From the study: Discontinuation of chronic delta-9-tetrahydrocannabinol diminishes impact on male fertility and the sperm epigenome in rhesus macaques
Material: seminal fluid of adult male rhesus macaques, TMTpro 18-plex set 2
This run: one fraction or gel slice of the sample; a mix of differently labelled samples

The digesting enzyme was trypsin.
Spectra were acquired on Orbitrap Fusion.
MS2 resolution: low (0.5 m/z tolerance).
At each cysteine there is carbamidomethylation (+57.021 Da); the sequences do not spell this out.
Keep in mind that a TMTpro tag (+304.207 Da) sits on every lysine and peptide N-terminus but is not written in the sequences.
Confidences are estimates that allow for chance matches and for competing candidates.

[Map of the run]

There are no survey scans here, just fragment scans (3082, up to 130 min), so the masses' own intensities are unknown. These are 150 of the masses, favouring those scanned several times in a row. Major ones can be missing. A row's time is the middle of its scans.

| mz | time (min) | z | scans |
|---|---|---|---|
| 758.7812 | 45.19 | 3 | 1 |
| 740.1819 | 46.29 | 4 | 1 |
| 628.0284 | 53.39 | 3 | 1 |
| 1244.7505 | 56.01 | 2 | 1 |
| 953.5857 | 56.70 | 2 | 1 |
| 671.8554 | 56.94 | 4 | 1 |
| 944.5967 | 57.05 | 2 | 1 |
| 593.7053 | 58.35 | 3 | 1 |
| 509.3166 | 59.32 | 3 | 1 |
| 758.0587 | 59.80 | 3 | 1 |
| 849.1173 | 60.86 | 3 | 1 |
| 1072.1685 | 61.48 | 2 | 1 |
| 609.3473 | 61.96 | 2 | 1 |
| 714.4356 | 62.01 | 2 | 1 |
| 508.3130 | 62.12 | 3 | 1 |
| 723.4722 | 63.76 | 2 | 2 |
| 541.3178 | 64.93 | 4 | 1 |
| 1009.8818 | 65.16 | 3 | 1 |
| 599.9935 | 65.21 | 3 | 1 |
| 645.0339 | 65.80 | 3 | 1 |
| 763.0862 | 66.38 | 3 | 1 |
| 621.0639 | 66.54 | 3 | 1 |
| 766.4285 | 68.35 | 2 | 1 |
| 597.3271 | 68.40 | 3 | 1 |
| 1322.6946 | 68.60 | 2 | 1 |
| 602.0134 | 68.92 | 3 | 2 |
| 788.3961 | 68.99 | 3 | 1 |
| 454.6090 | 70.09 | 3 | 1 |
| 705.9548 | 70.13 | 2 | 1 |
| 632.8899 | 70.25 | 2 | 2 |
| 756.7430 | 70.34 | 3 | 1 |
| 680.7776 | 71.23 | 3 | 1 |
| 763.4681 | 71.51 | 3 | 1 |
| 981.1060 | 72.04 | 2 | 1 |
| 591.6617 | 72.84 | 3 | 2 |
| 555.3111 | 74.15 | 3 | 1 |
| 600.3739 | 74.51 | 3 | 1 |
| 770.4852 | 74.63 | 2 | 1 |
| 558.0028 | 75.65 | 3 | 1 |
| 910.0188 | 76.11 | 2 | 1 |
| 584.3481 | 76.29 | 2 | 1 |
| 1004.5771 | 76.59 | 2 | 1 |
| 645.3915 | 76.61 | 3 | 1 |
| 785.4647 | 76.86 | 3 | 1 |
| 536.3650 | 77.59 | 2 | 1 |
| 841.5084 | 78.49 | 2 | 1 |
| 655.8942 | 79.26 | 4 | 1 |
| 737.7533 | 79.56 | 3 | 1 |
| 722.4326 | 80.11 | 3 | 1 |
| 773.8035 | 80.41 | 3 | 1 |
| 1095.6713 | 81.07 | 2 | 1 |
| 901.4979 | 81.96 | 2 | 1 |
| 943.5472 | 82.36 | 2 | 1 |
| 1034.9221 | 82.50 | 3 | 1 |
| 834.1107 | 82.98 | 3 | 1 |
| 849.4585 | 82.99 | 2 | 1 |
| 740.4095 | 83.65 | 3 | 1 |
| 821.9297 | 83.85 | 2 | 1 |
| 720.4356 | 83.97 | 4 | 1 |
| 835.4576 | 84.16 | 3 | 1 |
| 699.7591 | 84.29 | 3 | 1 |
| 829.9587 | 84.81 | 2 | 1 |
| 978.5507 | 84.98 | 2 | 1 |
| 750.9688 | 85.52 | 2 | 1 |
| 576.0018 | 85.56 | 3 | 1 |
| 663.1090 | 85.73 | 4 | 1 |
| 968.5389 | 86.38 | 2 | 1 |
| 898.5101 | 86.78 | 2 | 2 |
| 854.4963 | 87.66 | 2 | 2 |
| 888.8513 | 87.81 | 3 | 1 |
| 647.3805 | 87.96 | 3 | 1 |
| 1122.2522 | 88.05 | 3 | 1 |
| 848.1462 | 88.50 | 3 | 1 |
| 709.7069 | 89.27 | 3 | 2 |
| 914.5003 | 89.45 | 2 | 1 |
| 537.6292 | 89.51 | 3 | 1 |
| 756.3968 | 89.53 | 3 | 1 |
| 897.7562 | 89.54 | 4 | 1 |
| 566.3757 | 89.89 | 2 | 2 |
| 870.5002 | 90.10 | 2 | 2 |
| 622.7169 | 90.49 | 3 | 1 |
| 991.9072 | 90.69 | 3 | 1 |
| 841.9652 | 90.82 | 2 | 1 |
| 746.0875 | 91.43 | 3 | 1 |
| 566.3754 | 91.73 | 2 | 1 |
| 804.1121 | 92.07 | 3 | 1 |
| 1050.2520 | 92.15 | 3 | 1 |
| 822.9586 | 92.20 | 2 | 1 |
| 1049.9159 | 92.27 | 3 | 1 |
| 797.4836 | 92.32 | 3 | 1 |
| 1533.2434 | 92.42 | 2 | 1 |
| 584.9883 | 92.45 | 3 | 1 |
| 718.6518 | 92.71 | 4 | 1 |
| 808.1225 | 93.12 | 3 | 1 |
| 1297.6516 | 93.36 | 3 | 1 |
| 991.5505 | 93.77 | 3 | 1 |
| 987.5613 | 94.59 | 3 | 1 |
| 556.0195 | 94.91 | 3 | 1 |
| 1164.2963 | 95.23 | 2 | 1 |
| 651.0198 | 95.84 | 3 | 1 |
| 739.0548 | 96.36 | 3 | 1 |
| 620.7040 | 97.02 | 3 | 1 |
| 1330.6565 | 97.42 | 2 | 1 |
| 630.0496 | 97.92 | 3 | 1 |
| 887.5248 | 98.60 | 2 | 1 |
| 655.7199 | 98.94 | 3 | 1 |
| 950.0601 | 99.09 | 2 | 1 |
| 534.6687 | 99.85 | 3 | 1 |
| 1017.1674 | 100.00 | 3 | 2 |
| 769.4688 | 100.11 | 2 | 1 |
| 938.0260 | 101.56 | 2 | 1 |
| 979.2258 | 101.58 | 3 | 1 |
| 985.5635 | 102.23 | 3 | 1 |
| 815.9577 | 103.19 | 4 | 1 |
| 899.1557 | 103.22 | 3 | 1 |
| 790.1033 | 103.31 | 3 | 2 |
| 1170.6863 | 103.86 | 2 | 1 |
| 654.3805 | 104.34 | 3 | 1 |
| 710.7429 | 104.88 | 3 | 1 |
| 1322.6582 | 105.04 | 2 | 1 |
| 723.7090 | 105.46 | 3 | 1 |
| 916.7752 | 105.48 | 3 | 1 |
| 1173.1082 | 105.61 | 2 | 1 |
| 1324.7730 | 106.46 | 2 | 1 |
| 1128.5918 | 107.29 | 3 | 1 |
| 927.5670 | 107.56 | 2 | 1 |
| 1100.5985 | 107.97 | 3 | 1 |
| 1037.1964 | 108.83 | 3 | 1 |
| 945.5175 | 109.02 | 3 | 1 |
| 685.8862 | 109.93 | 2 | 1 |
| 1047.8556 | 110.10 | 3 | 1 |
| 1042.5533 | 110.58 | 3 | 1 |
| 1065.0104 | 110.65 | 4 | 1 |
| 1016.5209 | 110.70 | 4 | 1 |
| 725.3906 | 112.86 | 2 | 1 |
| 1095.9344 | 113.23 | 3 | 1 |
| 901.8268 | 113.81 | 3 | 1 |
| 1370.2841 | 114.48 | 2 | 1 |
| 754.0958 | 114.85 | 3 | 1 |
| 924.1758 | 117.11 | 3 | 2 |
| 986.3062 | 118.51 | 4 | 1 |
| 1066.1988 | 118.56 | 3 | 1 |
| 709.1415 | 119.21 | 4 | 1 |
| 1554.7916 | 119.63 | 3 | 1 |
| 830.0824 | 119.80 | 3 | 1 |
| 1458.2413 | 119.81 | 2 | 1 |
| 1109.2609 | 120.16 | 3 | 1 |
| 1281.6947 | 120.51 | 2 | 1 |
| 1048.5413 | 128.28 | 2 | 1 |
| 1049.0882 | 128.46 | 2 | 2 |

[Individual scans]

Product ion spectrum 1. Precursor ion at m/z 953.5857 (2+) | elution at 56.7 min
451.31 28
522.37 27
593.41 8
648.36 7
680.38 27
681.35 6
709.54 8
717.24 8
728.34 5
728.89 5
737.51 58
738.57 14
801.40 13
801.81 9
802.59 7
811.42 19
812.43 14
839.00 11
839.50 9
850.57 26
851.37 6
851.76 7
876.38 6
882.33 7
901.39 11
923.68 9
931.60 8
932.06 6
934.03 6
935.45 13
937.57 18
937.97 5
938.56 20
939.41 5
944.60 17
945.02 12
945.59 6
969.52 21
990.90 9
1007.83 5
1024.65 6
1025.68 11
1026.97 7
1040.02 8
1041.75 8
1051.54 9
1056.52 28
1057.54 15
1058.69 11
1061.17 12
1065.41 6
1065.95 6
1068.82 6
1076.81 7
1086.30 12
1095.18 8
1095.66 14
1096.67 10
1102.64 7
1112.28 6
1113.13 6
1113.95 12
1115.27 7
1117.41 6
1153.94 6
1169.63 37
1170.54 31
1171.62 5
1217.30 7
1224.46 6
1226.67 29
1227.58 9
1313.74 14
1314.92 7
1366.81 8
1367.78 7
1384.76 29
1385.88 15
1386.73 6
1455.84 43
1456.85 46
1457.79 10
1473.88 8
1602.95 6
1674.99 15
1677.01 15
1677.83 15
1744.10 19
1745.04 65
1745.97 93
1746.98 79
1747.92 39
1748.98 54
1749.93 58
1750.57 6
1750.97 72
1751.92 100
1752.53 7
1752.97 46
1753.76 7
Marked peaks: 451.31 y1+ +K | 522.37 y2+ +A | 593.41 y3+ +A | 680.38 y4+ +S | 811.42 y5+ +M | 882.33 y6+ +A | 969.52 y7+ +S | 1056.52 y8+ +S | 1169.63 y9+ +L | 737.51 b1+ +K | 850.57 b2+ +L | 937.57 b3+ +S | 1024.65 b4+ +S | 1095.66 b5+ +A | 1226.67 b6+ +M | 1313.74 b7+ +S | 1384.76 b8+ +A | 1455.84 b9+ +A | 1366.81 b8-H2O+ | 709.54 a1+ | 944.60 precursor-H2O++ | 681.35 y4+ M+1 | 738.57 b1+ M+1 | 1057.54 y8+ M+1 | 1096.67 b5+ M+1 | 1170.54 y9+ M+1 | 1227.58 b6+ M+1 | 1314.92 b7+ M+1 | 1385.88 b8+ M+1 | 1456.85 b9+ M+1
Top candidate: KLSSAMSAAK (prob. 0.99)
Source protein: Malate dehydrogenase (MDH1, A0A1D5R251)

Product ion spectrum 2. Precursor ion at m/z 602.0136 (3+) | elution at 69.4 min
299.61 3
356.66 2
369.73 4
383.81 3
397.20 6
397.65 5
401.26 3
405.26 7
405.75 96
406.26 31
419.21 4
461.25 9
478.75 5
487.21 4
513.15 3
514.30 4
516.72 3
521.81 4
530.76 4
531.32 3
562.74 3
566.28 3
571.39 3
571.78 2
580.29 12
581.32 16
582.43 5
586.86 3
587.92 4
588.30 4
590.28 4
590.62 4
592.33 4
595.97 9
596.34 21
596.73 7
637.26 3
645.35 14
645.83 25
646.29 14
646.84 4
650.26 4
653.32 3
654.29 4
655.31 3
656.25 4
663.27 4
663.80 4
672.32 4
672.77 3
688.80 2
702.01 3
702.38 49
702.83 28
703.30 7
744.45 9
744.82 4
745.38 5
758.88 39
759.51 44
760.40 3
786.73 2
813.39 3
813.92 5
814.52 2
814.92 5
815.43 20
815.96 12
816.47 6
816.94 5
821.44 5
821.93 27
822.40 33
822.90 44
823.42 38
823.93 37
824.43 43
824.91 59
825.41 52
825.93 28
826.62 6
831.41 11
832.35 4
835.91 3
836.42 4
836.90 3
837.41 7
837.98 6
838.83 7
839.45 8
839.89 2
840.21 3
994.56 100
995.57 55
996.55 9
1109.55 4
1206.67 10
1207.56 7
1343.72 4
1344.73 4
Marked peaks: 401.26 y3+ +LLR | 514.30 y4+ +L | 645.35 y5+ +M | 744.45 y6+ +V | 831.41 y7+ +S | 994.56 y8+ +Y | 1109.55 y9+ +D | 1206.67 y10+ +P | 1343.72 y11+ +H | 672.32 y11++ | 461.25 b1+ +R | 405.75 b4++ +HPD | 645.83 b8++ | 702.38 b9++ +L | 758.88 b10++ +L | 815.43 b11++ +L | 581.32 b2-NH3+ | 580.29 b7++ or b2-H2O+ | 596.34 precursor-H2O+++ | 582.43 b2-NH3+ M+1 | 832.35 y7+ M+1 | 995.57 y8+ M+1 | 1207.56 y10+ M+1 | 1344.73 y11+ M+1
Top candidate: RHPDYSVMLLLR (prob. 0.99)
Source protein: Albumin (ALB, Q28522)

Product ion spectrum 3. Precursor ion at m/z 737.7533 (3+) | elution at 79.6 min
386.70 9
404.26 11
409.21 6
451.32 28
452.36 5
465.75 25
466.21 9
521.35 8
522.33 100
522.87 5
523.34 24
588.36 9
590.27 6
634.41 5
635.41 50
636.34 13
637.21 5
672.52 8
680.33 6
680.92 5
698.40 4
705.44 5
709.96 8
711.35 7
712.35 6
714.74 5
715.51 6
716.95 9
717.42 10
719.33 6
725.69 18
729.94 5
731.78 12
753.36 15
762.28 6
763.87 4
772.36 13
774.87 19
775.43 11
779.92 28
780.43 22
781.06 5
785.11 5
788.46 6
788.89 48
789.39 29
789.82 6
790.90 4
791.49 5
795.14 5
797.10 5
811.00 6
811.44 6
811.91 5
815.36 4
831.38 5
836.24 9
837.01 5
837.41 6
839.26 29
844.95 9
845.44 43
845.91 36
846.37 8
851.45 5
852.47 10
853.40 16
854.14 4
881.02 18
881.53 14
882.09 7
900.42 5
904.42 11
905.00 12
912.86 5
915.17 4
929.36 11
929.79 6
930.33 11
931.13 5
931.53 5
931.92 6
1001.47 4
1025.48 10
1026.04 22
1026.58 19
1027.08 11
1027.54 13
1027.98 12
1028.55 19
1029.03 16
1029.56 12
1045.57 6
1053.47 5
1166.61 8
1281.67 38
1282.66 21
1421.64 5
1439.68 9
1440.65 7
Marked peaks: 451.32 y1+ +K | 522.33 y2+ +A | 635.41 y3+ +I | 772.36 y4+ +H | 386.70 y4++ | 465.75 y6++ +GT | 1045.57 y7+ +D | 680.33 y10++ +SNI | 729.94 y11++ +V | 811.44 y12++ +Y | 904.42 y13++ +W | 404.26 b1+ +V | 590.27 b2+ +W | 753.36 b3+ +Y | 852.47 b4+ +V | 1053.47 b6+ +SN | 1166.61 b7+ +I | 1281.67 b8+ +D | 1439.68 b10+ +GT | 788.89 b11++ +H | 845.44 b12++ +I | 881.02 b13++ +A | 1028.55 y7-NH3+ | 779.92 b11-H2O++ | 731.78 precursor-H2O+++ | 452.36 y1+ M+1 | 636.34 y3+ M+1 | 1282.66 b8+ M+1 | 1440.65 b10+ M+1
Top candidate: VWYVSNIDGTHIAK (prob. 0.99)
Source protein: Glucose-6-phosphate isomerase (GPI, A0A1D5Q5F5)

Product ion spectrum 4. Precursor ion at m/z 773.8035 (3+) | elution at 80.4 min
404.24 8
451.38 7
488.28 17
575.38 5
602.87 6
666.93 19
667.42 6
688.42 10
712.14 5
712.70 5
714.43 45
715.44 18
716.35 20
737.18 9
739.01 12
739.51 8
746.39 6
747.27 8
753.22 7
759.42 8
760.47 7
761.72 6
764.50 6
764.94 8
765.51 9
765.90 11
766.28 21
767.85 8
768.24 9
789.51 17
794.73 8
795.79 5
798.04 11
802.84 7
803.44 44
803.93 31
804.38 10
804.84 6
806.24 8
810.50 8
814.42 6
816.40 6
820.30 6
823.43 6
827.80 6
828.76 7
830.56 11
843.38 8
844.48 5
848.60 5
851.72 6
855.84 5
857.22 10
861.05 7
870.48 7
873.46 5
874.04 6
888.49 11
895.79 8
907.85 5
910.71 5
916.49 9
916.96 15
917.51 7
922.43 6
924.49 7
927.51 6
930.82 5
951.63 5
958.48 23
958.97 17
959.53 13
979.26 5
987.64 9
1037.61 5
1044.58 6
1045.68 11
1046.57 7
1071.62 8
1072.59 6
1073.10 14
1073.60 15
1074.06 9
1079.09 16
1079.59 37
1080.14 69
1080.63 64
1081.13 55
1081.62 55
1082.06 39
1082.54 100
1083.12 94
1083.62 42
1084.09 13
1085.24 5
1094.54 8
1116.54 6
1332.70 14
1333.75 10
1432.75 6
Marked peaks: 488.28 y4+ | 714.43 y6+ +PE | 843.38 y7+ +E | 1332.70 y9+ +GK | 666.93 y9++ | 716.35 y10++ +V | 766.28 y11++ +V | 958.48 y15++ | 404.24 b1+ +V | 575.38 b3+ +GN | 688.42 b4+ +L | 789.51 b5+ +T | 888.49 b6+ +V | 987.64 b7+ +V | 1044.58 b8+ +G | 739.01 b9++ +K | 803.44 b10++ +E | 916.96 b12++ +PE | 1073.60 b15++ +SIL | 715.44 y6+ M+1 | 844.48 y7+ M+1 | 1333.75 y9+ M+1
Top candidate: VGNLTVVGKEPESILR (prob. 0.99)
Source protein: Aspartate aminotransferase (GOT1, H9EVG6)

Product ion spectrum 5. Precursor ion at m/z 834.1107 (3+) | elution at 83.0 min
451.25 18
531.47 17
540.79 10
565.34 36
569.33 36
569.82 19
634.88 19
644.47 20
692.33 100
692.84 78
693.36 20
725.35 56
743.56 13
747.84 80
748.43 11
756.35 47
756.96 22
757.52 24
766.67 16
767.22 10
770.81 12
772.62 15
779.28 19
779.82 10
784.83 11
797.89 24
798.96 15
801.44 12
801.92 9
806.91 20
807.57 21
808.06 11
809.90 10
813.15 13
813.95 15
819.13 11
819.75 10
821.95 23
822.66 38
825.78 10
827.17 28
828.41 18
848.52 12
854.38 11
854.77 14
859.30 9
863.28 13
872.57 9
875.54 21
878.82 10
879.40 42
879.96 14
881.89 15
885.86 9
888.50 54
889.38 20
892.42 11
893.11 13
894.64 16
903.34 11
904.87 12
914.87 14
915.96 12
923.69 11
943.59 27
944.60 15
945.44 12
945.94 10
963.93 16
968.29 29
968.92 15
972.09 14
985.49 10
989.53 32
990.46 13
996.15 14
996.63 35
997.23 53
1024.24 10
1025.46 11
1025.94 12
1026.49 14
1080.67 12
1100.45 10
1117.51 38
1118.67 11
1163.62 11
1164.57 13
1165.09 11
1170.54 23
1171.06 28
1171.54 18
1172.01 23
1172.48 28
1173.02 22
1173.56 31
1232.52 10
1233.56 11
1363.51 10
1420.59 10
Marked peaks: 451.25 y1+ +K | 565.34 y2+ +N | 725.35 y3+ +C | 989.53 y5+ +TY | 1117.51 y6+ +Q | 1232.52 y7+ +D | 1363.51 y8+ +M | 1420.59 y9+ +G | 779.28 y10++ +H | 872.57 y12++ +AD | 985.49 y14++ +LL | 644.47 b3+ +IIL | 943.59 b6+ +LAD | 1080.67 b7+ +H | 540.79 b7++ | 569.33 b8++ +G | 634.88 b9++ +M | 692.33 b10++ +D | 756.35 b11++ +Q | 806.91 b12++ +T | 1025.46 b15++ +YCN | 879.40 b13-H2O++ | 888.50 y4+ or b13++ | 944.60 b6+ M+1 | 990.46 y5+ M+1 | 1118.67 y6+ M+1
Top candidate: IILLADHGMDQTYCNK (prob. 0.99)
Source protein: Ectonucleotide pyrophosphatase/phosphodiesterase family member 3 (ENPP3, F6TH66)

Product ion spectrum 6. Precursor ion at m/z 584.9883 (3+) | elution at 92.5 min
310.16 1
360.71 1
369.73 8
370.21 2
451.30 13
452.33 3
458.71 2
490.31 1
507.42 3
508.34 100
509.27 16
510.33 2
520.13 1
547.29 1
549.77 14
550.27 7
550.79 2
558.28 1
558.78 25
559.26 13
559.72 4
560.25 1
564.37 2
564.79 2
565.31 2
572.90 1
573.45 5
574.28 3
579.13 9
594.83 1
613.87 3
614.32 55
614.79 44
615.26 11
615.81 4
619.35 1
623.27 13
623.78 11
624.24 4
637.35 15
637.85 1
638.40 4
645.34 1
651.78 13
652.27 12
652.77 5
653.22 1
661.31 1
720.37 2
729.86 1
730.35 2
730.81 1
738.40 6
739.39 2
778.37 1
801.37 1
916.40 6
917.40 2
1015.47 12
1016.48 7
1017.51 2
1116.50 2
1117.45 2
Marked peaks: 451.30 y1+ +K | 508.34 y2+ +G | 637.35 y3+ +E | 738.40 y4+ +T | 369.73 y4++ | 916.40 b4+ | 1015.47 b5+ +V | 1116.50 b6+ +T | 558.78 b6++ | 623.78 b7++ +E | 651.78 b8++ +G | 549.77 b6-H2O++ | 614.32 b7-H2O++ | 579.13 precursor-H2O+++ | 452.33 y1+ M+1 | 509.27 y2+ M+1 | 739.39 y4+ M+1 | 917.40 b4+ M+1 | 1016.48 b5+ M+1
Top candidate: WYFDVTEGK (prob. 0.99)
Source protein: Amyloid-beta A4 protein (EGK_13348, A0A8J8XRV9)

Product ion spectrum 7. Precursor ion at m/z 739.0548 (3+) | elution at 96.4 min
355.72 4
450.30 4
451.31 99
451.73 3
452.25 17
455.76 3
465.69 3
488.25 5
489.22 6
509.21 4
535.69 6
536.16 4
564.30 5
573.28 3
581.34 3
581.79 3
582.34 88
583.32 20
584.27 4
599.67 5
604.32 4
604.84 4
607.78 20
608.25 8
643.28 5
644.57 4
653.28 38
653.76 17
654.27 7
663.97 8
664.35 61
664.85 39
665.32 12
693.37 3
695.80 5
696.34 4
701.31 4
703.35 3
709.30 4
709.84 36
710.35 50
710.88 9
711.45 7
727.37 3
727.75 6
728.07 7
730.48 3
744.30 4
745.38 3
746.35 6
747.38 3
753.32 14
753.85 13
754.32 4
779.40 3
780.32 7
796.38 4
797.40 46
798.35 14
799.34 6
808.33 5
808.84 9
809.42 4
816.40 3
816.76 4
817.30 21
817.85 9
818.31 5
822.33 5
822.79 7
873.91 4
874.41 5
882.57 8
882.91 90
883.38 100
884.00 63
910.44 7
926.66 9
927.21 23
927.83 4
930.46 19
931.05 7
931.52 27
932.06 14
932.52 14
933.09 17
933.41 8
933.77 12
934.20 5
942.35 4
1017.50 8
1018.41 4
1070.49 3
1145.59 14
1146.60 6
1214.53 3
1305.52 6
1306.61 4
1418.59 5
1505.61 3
Marked peaks: 451.31 y1+ +K | 582.34 y2+ +M | 710.35 y3+ +Q | 797.40 y4+ +S | 910.44 y5+ +I | 1070.49 y6+ +C | 643.28 y8++ +SQ | 882.57 y12++ | 930.46 b5+ | 1017.50 b6+ +S | 509.21 b6++ | 1145.59 b7+ +Q | 573.28 b7++ | 1305.52 b8+ +C | 653.28 b8++ | 1418.59 b9+ +I | 709.84 b9++ | 1505.61 b10+ +S | 753.32 b10++ | 817.85 b11++ +Q | 883.38 b12++ +M | 693.37 y3-NH3+ | 779.40 y4-H2O+ | 808.84 b11-H2O++ or b11-NH3++ | 583.32 y2+ M+1 | 798.35 y4+ M+1 | 1018.41 b6+ M+1 | 1146.60 b7+ M+1 | 1306.61 b8+ M+1
Top candidate: FSYDLSQCISQMK (prob. 0.99)
Source protein: Golgi membrane protein 1 (GOLM1, F7FX41)

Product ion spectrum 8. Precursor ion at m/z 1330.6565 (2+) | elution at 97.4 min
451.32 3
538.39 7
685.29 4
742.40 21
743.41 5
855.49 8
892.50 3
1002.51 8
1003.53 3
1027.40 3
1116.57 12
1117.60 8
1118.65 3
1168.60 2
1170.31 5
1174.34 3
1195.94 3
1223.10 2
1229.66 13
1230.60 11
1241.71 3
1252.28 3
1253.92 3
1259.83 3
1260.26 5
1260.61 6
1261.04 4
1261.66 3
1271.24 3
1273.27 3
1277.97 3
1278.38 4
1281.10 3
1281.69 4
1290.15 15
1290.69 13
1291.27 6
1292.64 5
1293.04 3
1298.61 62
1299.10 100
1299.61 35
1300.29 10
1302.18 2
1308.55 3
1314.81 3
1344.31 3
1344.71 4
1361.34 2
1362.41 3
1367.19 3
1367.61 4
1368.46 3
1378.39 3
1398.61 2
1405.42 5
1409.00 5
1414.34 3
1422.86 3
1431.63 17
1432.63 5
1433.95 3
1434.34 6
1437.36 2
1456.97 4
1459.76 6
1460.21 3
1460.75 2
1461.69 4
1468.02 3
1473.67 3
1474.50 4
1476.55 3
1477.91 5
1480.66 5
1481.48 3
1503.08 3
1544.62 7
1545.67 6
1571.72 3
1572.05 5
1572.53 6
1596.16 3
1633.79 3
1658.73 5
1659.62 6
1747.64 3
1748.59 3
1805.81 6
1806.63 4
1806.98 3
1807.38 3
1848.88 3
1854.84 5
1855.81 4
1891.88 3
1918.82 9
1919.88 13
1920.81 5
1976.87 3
Marked peaks: 451.32 y1+ +K | 538.39 y2+ +S | 685.29 y3+ +F | 742.40 y4+ +G | 855.49 y5+ +L | 1002.51 y6+ +F | 1116.57 y7+ +N | 1229.66 y8+ +I | 1344.71 y9+ +D | 1473.67 y10+ +E | 1633.79 y11+ +C | 1848.88 y13+ +TN | 1027.40 b6+ | 1431.63 b9+ +CED | 1544.62 b10+ +I | 1658.73 b11+ +N | 1805.81 b12+ +F | 1918.82 b13+ +L | 1298.61 b8-H2O+ | 743.41 y4+ M+1 | 1003.53 y6+ M+1 | 1117.60 y7+ M+1 | 1230.60 y8+ M+1 | 1432.63 b9+ M+1 | 1545.67 b10+ M+1 | 1659.62 b11+ M+1 | 1806.63 b12+ M+1 | 1919.88 b13+ M+1
Top candidate: LSCM(ox)TNCEDINFLGFSK (prob. 0.99)
Source protein: Prostate and testis expressed 2 (PATE2, A0A1D5QFY0)

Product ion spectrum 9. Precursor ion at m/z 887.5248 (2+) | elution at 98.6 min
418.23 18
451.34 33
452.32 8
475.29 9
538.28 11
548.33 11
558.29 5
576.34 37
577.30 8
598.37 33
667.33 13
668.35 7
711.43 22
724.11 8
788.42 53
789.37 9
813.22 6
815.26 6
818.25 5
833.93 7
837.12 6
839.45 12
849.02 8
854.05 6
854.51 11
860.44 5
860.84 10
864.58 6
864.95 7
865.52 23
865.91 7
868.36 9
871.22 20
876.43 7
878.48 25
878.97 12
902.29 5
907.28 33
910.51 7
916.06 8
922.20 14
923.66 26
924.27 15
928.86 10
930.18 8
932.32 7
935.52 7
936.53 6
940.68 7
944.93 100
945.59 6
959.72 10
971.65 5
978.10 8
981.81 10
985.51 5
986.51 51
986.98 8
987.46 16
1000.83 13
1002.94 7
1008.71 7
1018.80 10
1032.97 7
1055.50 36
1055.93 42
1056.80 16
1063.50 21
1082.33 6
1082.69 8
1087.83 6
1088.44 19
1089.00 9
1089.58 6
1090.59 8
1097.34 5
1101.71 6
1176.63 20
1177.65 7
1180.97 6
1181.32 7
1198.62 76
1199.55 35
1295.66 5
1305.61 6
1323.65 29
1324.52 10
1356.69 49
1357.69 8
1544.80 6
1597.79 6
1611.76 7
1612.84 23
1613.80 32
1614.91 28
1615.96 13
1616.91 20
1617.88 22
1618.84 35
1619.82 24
Marked peaks: 451.34 y1+ +K | 598.37 y2+ +F | 711.43 y3+ +L | 839.45 y4+ +Q | 986.51 y5+ +F | 1101.71 y6+ +D | 1198.62 y7+ +P | 1356.69 y9+ +GT | 418.23 b1+ +L | 475.29 b2+ +G | 576.34 b3+ +T | 788.42 b5+ +PD | 935.52 b6+ +F | 1063.50 b7+ +Q | 1176.63 b8+ +L | 1323.65 b9+ +F | 558.29 b3-H2O+ | 1305.61 b9-H2O+ | 548.33 a3+ | 1295.66 a9+ | 878.48 precursor-H2O++ | 452.32 y1+ M+1 | 577.30 b3+ M+1 | 789.37 b5+ M+1 | 1177.65 b8+ M+1 | 1199.55 y7+ M+1 | 1324.52 b9+ M+1 | 1357.69 y9+ M+1
Top candidate: LGTPDFQLFK (prob. 0.99)
Source protein: Alpha-1-B glycoprotein (A1BG, F7FJQ0)

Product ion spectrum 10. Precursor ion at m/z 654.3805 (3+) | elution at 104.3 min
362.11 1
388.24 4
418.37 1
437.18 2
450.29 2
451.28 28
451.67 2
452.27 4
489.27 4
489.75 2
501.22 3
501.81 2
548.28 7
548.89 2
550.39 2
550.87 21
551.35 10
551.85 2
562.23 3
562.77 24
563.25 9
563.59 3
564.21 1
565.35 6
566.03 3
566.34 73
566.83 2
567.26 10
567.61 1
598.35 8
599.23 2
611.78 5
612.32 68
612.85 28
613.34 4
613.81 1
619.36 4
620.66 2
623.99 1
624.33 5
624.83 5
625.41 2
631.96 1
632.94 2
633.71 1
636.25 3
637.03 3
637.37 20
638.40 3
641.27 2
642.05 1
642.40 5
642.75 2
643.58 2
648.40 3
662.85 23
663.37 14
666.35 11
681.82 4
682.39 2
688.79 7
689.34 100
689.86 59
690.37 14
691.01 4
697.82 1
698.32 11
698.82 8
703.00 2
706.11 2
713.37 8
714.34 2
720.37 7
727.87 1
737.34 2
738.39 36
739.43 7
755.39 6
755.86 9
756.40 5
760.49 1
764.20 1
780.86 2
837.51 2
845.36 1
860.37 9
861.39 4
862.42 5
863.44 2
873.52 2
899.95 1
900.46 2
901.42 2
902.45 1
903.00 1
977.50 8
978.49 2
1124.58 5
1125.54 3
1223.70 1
Marked peaks: 451.28 y1+ +K | 566.34 y2+ +D | 637.37 y3+ +A | 738.39 y4+ +T | 550.39 y7++ +DFV | 666.35 b3+ +ITF | 862.42 b5+ +PV | 977.50 b6+ +D | 489.27 b6++ | 1124.58 b7+ +F | 562.77 b7++ | 612.32 b8++ +V | 662.85 b9++ +T | 698.32 b10++ +A | 755.86 b11++ +D | 548.28 y2-H2O+ | 619.36 y3-H2O+ | 720.37 y4-H2O+ | 689.34 b10-H2O++ | 739.43 y4+ M+1 | 863.44 b5+ M+1 | 978.49 b6+ M+1 | 1125.54 b7+ M+1
Top candidate: ITFPVDFVTADK (prob. 0.99)
Source protein: Phosphoglycerate kinase (PGK2, F7H0D2)

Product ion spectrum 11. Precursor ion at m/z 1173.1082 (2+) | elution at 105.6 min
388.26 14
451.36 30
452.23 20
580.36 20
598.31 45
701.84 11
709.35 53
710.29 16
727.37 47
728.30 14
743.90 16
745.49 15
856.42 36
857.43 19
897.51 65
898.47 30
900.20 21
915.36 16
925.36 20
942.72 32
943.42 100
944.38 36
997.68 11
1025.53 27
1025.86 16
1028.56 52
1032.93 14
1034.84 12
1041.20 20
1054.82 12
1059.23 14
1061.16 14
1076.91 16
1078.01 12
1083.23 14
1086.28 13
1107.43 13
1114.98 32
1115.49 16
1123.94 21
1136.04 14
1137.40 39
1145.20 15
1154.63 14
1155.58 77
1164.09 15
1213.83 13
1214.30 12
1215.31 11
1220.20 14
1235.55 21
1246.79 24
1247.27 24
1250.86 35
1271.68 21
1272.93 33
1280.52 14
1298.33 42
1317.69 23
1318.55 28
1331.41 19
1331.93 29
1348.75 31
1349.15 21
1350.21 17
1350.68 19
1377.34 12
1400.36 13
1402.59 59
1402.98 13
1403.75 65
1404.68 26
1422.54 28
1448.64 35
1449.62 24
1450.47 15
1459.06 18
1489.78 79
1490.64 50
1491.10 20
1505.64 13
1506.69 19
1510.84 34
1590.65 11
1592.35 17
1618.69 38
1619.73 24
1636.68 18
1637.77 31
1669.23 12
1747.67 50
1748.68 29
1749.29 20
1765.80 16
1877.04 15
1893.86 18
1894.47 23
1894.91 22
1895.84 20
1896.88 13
Marked peaks: 451.36 y1+ +K | 598.31 y2+ +F | 727.37 y3+ +E | 897.51 y5+ +GL | 1028.56 y6+ +M | 1402.59 y9+ +PNY | 701.84 y9++ | 1489.78 y10+ +S | 745.49 y10++ | 1636.68 y11+ +F | 1765.80 y12+ +E | 1893.86 y13+ +Q | 452.23 b1+ +F | 709.35 b3+ +QE | 856.42 b4+ +F | 943.42 b5+ +S | 1154.63 b7+ +PN | 1317.69 b8+ +Y | 1448.64 b9+ +M | 1505.64 b10+ +G | 1618.69 b11+ +L | 1747.67 b12+ +E | 925.36 b5-H2O+ | 915.36 a5+ | 580.36 b2+ or y2-H2O+ | 1164.09 precursor-H2O++ | 710.29 b3+ M+1 | 728.30 y3+ M+1 | 857.43 b4+ M+1 | 898.47 y5+ M+1 | 944.38 b5+ M+1 | 1449.62 b9+ M+1 | 1490.64 y10+ M+1 | 1748.68 b12+ M+1
Top candidate: FQEFSPNYMGLEFK (prob. 0.99)
Source protein: Ephrin-B1 (EFNB1, G7NRT3)

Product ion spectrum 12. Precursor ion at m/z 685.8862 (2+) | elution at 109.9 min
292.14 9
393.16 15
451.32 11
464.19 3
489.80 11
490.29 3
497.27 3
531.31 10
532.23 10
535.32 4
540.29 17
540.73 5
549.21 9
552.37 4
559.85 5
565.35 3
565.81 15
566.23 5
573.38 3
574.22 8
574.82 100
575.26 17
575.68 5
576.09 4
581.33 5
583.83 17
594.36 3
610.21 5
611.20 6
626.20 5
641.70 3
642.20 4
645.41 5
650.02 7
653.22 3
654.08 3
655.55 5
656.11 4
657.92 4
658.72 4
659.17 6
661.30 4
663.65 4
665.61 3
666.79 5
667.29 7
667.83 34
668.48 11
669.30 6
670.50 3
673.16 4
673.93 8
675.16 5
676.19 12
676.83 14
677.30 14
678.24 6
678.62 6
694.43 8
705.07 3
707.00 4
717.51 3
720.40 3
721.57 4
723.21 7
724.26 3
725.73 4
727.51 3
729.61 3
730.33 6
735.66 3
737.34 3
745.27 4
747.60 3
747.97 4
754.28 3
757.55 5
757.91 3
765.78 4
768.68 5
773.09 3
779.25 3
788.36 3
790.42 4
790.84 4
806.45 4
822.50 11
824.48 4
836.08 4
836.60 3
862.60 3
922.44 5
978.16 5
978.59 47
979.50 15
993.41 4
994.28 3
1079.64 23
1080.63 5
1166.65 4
Marked peaks: 292.14 y2+ +SW | 393.16 y3+ +T | 549.21 y5+ +GV | 677.30 y6+ +Q | 790.42 y7+ +L | 581.33 b2+ +YI | 694.43 b3+ +L | 822.50 b4+ +Q | 978.59 b6+ +GV | 1079.64 b7+ +T | 1166.65 b8+ +S | 531.31 y5-H2O+ | 676.83 precursor-H2O++ | 678.24 y6+ M+1 | 979.50 b6+ M+1 | 1080.63 b7+ M+1
Top candidate: YILQGVTSW (prob. 0.99)
Source protein: Plasminogen (PLG, P12545)

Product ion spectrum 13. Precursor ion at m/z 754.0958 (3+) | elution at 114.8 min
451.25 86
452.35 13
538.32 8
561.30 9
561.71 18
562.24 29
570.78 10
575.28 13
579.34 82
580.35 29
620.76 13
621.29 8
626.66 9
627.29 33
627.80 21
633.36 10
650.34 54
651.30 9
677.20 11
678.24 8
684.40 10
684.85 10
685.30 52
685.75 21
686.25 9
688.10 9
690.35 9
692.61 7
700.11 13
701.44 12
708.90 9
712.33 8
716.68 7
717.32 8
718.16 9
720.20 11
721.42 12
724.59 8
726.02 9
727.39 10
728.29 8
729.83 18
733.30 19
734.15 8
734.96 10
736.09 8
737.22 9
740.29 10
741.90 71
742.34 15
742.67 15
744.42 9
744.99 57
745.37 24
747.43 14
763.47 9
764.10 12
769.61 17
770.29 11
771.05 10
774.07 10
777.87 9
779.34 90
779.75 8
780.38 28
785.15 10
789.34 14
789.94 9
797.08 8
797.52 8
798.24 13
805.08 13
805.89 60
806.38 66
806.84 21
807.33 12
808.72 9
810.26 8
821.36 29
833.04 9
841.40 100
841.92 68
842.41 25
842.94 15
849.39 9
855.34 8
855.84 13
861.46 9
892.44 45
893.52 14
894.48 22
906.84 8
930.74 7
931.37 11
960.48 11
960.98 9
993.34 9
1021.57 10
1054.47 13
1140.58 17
Marked peaks: 451.25 y1+ +K | 579.34 y2+ +Q | 650.34 y3+ +A | 763.47 y4+ +L | 621.29 b3+ +TSQ | 821.36 b5+ +TV | 1140.58 b8+ +ATF | 570.78 b8++ | 627.29 b9++ +L | 806.38 b12++ +DEL | 841.40 b13++ +A | 633.36 y3-NH3+ | 797.08 b12-H2O++ | 561.30 y2-H2O+ or y7++ | 684.85 y9++ or b10++ | 892.44 y5+ or b6+ | 452.35 y1+ M+1 | 580.35 y2+ M+1 | 651.30 y3+ M+1
Top candidate: TSQTVATFLDELAQK (prob. 0.99)
Source protein: Thimet oligopeptidase (THOP1, A0A5F8APJ1)

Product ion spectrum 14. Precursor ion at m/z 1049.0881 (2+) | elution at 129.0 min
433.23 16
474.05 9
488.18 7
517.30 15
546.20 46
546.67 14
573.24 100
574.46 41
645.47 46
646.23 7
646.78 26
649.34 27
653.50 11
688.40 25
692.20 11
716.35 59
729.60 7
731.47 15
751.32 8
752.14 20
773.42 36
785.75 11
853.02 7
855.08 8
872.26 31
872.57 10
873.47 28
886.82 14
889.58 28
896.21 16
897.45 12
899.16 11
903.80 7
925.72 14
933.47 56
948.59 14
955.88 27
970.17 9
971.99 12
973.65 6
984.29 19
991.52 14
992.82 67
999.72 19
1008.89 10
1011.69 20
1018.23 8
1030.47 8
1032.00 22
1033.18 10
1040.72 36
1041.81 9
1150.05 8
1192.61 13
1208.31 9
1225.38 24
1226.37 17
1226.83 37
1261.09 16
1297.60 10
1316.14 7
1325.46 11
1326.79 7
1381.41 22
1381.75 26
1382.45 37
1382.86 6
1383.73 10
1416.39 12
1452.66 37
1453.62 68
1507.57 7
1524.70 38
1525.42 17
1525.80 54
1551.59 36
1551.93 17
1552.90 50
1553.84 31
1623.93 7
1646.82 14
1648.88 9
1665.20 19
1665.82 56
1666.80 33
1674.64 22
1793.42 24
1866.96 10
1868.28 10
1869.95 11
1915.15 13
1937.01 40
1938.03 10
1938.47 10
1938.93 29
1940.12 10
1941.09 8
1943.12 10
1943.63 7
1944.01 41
Marked peaks: 474.05 y4+ | 573.24 y5+ +V | 1225.38 y10+ | 1452.66 y13+ +AGV | 1551.59 y14+ +V | 433.23 b1+ +Q | 546.20 b2+ +I | 645.47 b3+ +V | 716.35 b4+ +A | 773.42 b5+ +G | 872.57 b6+ +V | 1524.70 b11+ | 1623.93 b12+ +V | 1646.82 y15-H2O+ | 1507.57 b11-NH3+ | 688.40 a4+ or y6+ | 1381.75 y12+ or a10+ | 1226.37 y10+ M+1
Top candidate: QIVAGVNYFLDVELGR (prob. 0.99)
Source protein: Cystatin-C (CST3, O19092)

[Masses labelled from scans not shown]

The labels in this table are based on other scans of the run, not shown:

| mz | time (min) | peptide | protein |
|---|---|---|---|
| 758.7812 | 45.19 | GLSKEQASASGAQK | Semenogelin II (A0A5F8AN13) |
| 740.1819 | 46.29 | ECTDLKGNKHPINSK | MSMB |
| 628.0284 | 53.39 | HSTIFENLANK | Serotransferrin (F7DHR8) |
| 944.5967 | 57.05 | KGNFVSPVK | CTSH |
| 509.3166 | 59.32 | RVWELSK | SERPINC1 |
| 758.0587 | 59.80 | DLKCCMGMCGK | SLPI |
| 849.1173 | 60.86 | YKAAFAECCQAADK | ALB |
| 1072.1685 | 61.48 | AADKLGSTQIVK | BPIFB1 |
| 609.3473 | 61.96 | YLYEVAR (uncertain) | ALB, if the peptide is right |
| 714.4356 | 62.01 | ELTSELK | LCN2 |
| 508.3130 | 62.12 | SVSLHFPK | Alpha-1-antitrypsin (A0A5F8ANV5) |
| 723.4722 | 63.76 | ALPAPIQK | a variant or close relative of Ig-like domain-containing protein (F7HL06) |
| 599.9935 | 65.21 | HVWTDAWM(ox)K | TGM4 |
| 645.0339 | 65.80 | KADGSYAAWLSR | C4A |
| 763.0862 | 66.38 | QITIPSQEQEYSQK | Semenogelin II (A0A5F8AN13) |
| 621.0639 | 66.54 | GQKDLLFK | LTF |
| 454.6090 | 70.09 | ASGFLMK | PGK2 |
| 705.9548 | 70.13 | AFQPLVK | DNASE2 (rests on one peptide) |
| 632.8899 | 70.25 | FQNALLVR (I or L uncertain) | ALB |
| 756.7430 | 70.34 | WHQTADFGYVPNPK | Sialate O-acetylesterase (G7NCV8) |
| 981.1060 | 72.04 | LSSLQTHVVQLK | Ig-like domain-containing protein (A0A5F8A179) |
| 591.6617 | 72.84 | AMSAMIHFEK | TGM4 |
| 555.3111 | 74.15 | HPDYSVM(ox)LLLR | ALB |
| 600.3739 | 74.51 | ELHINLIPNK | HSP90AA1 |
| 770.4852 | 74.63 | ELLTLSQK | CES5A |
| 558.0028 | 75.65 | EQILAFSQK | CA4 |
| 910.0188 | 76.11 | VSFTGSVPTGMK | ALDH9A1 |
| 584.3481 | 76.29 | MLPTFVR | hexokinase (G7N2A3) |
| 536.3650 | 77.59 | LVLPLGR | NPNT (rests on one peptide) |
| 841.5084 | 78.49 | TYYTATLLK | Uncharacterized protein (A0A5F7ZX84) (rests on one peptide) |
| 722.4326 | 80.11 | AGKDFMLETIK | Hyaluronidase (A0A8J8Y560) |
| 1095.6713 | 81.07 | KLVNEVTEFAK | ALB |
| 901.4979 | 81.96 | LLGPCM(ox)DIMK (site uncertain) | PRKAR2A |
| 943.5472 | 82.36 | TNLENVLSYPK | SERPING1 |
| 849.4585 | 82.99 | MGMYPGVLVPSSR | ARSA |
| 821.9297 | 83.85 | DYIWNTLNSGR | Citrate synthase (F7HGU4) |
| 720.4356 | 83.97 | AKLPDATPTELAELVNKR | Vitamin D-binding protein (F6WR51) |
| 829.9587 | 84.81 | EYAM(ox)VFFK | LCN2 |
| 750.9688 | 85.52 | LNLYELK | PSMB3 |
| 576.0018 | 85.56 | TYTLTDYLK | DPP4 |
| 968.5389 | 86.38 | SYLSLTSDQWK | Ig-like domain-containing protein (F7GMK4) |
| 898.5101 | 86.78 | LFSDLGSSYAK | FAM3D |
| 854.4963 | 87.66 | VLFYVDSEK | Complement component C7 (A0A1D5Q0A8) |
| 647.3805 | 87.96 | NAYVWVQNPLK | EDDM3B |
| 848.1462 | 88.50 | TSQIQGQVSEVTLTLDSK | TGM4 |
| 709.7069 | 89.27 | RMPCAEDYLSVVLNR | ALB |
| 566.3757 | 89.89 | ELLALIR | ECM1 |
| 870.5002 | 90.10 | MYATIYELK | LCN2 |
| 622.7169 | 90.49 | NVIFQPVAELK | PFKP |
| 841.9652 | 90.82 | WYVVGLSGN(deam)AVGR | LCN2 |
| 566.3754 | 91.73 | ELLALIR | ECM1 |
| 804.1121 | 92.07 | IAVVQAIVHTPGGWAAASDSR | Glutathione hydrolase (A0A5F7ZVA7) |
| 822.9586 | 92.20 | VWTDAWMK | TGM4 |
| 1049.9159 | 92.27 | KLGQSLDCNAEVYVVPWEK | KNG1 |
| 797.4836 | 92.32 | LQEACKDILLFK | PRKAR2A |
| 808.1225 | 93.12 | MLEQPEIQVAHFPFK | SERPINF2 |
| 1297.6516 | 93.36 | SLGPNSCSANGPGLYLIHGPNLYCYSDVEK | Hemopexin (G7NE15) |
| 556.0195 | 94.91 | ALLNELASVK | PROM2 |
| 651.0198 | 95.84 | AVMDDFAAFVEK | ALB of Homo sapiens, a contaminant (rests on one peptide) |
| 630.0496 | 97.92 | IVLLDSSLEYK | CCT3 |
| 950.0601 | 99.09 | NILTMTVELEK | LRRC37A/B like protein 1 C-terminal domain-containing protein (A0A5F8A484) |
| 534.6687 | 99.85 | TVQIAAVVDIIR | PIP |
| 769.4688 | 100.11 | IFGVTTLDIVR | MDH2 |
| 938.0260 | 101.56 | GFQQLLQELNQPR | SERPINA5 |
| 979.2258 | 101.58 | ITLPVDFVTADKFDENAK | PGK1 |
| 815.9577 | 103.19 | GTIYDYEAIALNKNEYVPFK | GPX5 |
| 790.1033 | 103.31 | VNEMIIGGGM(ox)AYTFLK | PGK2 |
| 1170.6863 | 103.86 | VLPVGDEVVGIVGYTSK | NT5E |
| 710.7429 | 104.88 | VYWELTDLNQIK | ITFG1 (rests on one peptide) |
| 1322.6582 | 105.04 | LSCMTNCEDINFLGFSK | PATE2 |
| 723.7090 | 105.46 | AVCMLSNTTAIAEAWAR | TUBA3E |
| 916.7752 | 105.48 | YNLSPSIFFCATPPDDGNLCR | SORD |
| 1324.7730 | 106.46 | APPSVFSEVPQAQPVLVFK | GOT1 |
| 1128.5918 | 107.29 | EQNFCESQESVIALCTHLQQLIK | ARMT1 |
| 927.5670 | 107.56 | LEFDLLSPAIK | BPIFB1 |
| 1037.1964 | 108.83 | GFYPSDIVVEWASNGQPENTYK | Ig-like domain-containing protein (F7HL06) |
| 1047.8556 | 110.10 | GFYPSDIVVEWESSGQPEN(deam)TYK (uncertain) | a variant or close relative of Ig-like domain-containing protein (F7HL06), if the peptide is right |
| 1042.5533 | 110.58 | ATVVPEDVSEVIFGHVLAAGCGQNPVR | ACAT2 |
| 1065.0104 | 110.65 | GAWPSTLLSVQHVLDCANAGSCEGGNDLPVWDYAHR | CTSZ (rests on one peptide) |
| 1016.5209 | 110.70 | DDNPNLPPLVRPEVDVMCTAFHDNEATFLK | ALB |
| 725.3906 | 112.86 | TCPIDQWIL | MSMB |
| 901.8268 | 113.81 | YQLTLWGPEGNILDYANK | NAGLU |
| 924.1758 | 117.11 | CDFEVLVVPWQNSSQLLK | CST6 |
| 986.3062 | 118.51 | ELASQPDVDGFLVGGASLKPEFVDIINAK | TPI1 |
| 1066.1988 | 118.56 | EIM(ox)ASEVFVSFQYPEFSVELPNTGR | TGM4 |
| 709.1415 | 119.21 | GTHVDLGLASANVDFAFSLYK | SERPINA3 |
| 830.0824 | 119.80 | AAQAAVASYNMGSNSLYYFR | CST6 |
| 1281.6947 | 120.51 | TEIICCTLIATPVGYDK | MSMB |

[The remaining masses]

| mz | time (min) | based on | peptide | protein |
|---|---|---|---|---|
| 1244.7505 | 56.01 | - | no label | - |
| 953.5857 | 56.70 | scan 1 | KLSSAMSAAK | MDH1 |
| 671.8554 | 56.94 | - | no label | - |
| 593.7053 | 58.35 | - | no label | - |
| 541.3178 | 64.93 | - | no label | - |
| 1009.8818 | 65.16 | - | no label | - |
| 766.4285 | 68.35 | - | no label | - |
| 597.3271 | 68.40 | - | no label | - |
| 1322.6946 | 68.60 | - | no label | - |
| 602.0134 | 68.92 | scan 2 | RHPDYSVMLLLR | ALB |
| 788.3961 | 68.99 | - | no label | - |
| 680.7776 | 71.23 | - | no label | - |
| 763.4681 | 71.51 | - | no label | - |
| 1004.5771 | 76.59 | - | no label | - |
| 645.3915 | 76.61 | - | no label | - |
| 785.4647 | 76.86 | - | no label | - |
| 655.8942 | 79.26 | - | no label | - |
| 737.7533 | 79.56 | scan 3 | VWYVSNIDGTHIAK | GPI |
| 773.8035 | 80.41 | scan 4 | VGNLTVVGKEPESILR | GOT1 |
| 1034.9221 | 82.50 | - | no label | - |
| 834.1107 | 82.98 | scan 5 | IILLADHGMDQTYCNK | ENPP3 |
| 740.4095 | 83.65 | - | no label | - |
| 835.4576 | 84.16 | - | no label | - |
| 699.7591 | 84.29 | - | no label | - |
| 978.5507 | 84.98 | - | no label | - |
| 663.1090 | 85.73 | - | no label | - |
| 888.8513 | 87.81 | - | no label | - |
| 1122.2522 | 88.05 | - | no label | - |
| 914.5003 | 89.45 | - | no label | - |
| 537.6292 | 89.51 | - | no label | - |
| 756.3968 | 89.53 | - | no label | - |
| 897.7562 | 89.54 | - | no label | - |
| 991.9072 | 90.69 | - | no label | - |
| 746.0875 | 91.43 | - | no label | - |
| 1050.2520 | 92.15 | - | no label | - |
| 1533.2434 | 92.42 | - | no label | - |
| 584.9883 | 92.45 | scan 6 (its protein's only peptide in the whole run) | WYFDVTEGK | Amyloid-beta A4 protein (A0A8J8XRV9) (rests on one peptide) |
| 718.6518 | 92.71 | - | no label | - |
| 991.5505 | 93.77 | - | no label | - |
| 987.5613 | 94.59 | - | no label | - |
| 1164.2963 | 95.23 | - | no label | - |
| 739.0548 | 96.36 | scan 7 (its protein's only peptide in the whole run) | FSYDLSQCISQMK | GOLM1 (rests on one peptide) |
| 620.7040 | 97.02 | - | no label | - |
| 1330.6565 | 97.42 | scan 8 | LSCM(ox)TNCEDINFLGFSK | PATE2 |
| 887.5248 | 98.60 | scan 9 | LGTPDFQLFK | A1BG |
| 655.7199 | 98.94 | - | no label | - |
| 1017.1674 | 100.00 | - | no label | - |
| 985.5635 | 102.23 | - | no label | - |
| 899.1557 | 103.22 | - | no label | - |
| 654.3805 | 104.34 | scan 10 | ITFPVDFVTADK | PGK2 |
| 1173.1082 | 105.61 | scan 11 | FQEFSPNYMGLEFK | EFNB1 |
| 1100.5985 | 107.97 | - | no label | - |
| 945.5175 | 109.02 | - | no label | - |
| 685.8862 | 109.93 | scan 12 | YILQGVTSW | PLG |
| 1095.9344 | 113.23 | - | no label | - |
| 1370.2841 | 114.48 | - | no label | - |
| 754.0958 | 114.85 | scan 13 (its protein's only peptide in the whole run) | TSQTVATFLDELAQK | THOP1 (rests on one peptide) |
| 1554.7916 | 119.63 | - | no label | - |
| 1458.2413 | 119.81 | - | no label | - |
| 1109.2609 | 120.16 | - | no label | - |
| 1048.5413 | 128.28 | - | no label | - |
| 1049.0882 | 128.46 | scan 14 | QIVAGVNYFLDVELGR | CST3 |

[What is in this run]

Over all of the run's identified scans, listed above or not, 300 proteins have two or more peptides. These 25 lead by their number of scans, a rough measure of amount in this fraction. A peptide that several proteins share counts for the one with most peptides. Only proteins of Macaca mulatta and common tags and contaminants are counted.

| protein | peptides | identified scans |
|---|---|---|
| Protein-glutamine gamma-glutamyltransferase 4 (TGM4, A0A5F8AHV0) | 53 | 163 |
| Albumin (ALB, Q28522) | 55 | 144 |
| Serpin family A member 5 (SERPINA5, A0A5F8AF89) | 24 | 66 |
| Ig-like domain-containing protein (F7HL06) | 19 | 42 |
| Lipocalin 2 (LCN2, H9H4D4) | 14 | 38 |
| Ig-like domain-containing protein (F7GMK4) | 13 | 33 |
| Lactotransferrin (LTF, F7BYZ5) | 23 | 26 |
| Semenogelin II (A0A5F8AN13) | 20 | 26 |
| Complement C3 (C3, H9EXI6) | 21 | 22 |
| Glutathione hydrolase (LOC700936, A0A5F7ZVA7) | 13 | 19 |
| Beta-microseminoprotein (MSMB, P25142) | 10 | 17 |
| Serpin family A member 3 (SERPINA3, F6SL92) | 7 | 17 |
| Serotransferrin (TF, F7DHR8) | 13 | 16 |
| Plasma protease C1 inhibitor (SERPING1, F7F4G6) | 12 | 16 |
| WAP four-disulfide core domain protein 5 (SLPI, A0A5F7ZQ54) | 10 | 15 |
| Extracellular matrix protein 1 (ECM1, A0A5K1UPK1) | 9 | 15 |
| Prostate-specific antigen (KLK3, P33619) | 13 | 14 |
| Heat shock protein 90 alpha family class A member 1 (HSP90AA1, A0A5F8ARZ4) | 12 | 14 |
| Alpha-1-antitrypsin (SERPINA1, F6U0C8) | 11 | 14 |
| Cystatin-C (CST3, O19092) | 7 | 14 |
| Complement component C7 (C7, A0A1D5Q0A8) | 10 | 13 |
| Pro-cathepsin H (CTSH, F6R7P5) | 6 | 13 |
| Vitamin D-binding protein (GC, F6WR51) | 10 | 12 |
| Phosphoglycerate mutase (PGAM2, G7MLE5) | 10 | 12 |
| NPC intracellular cholesterol transporter 2 (NPC2, I0FNJ1) | 10 | 12 |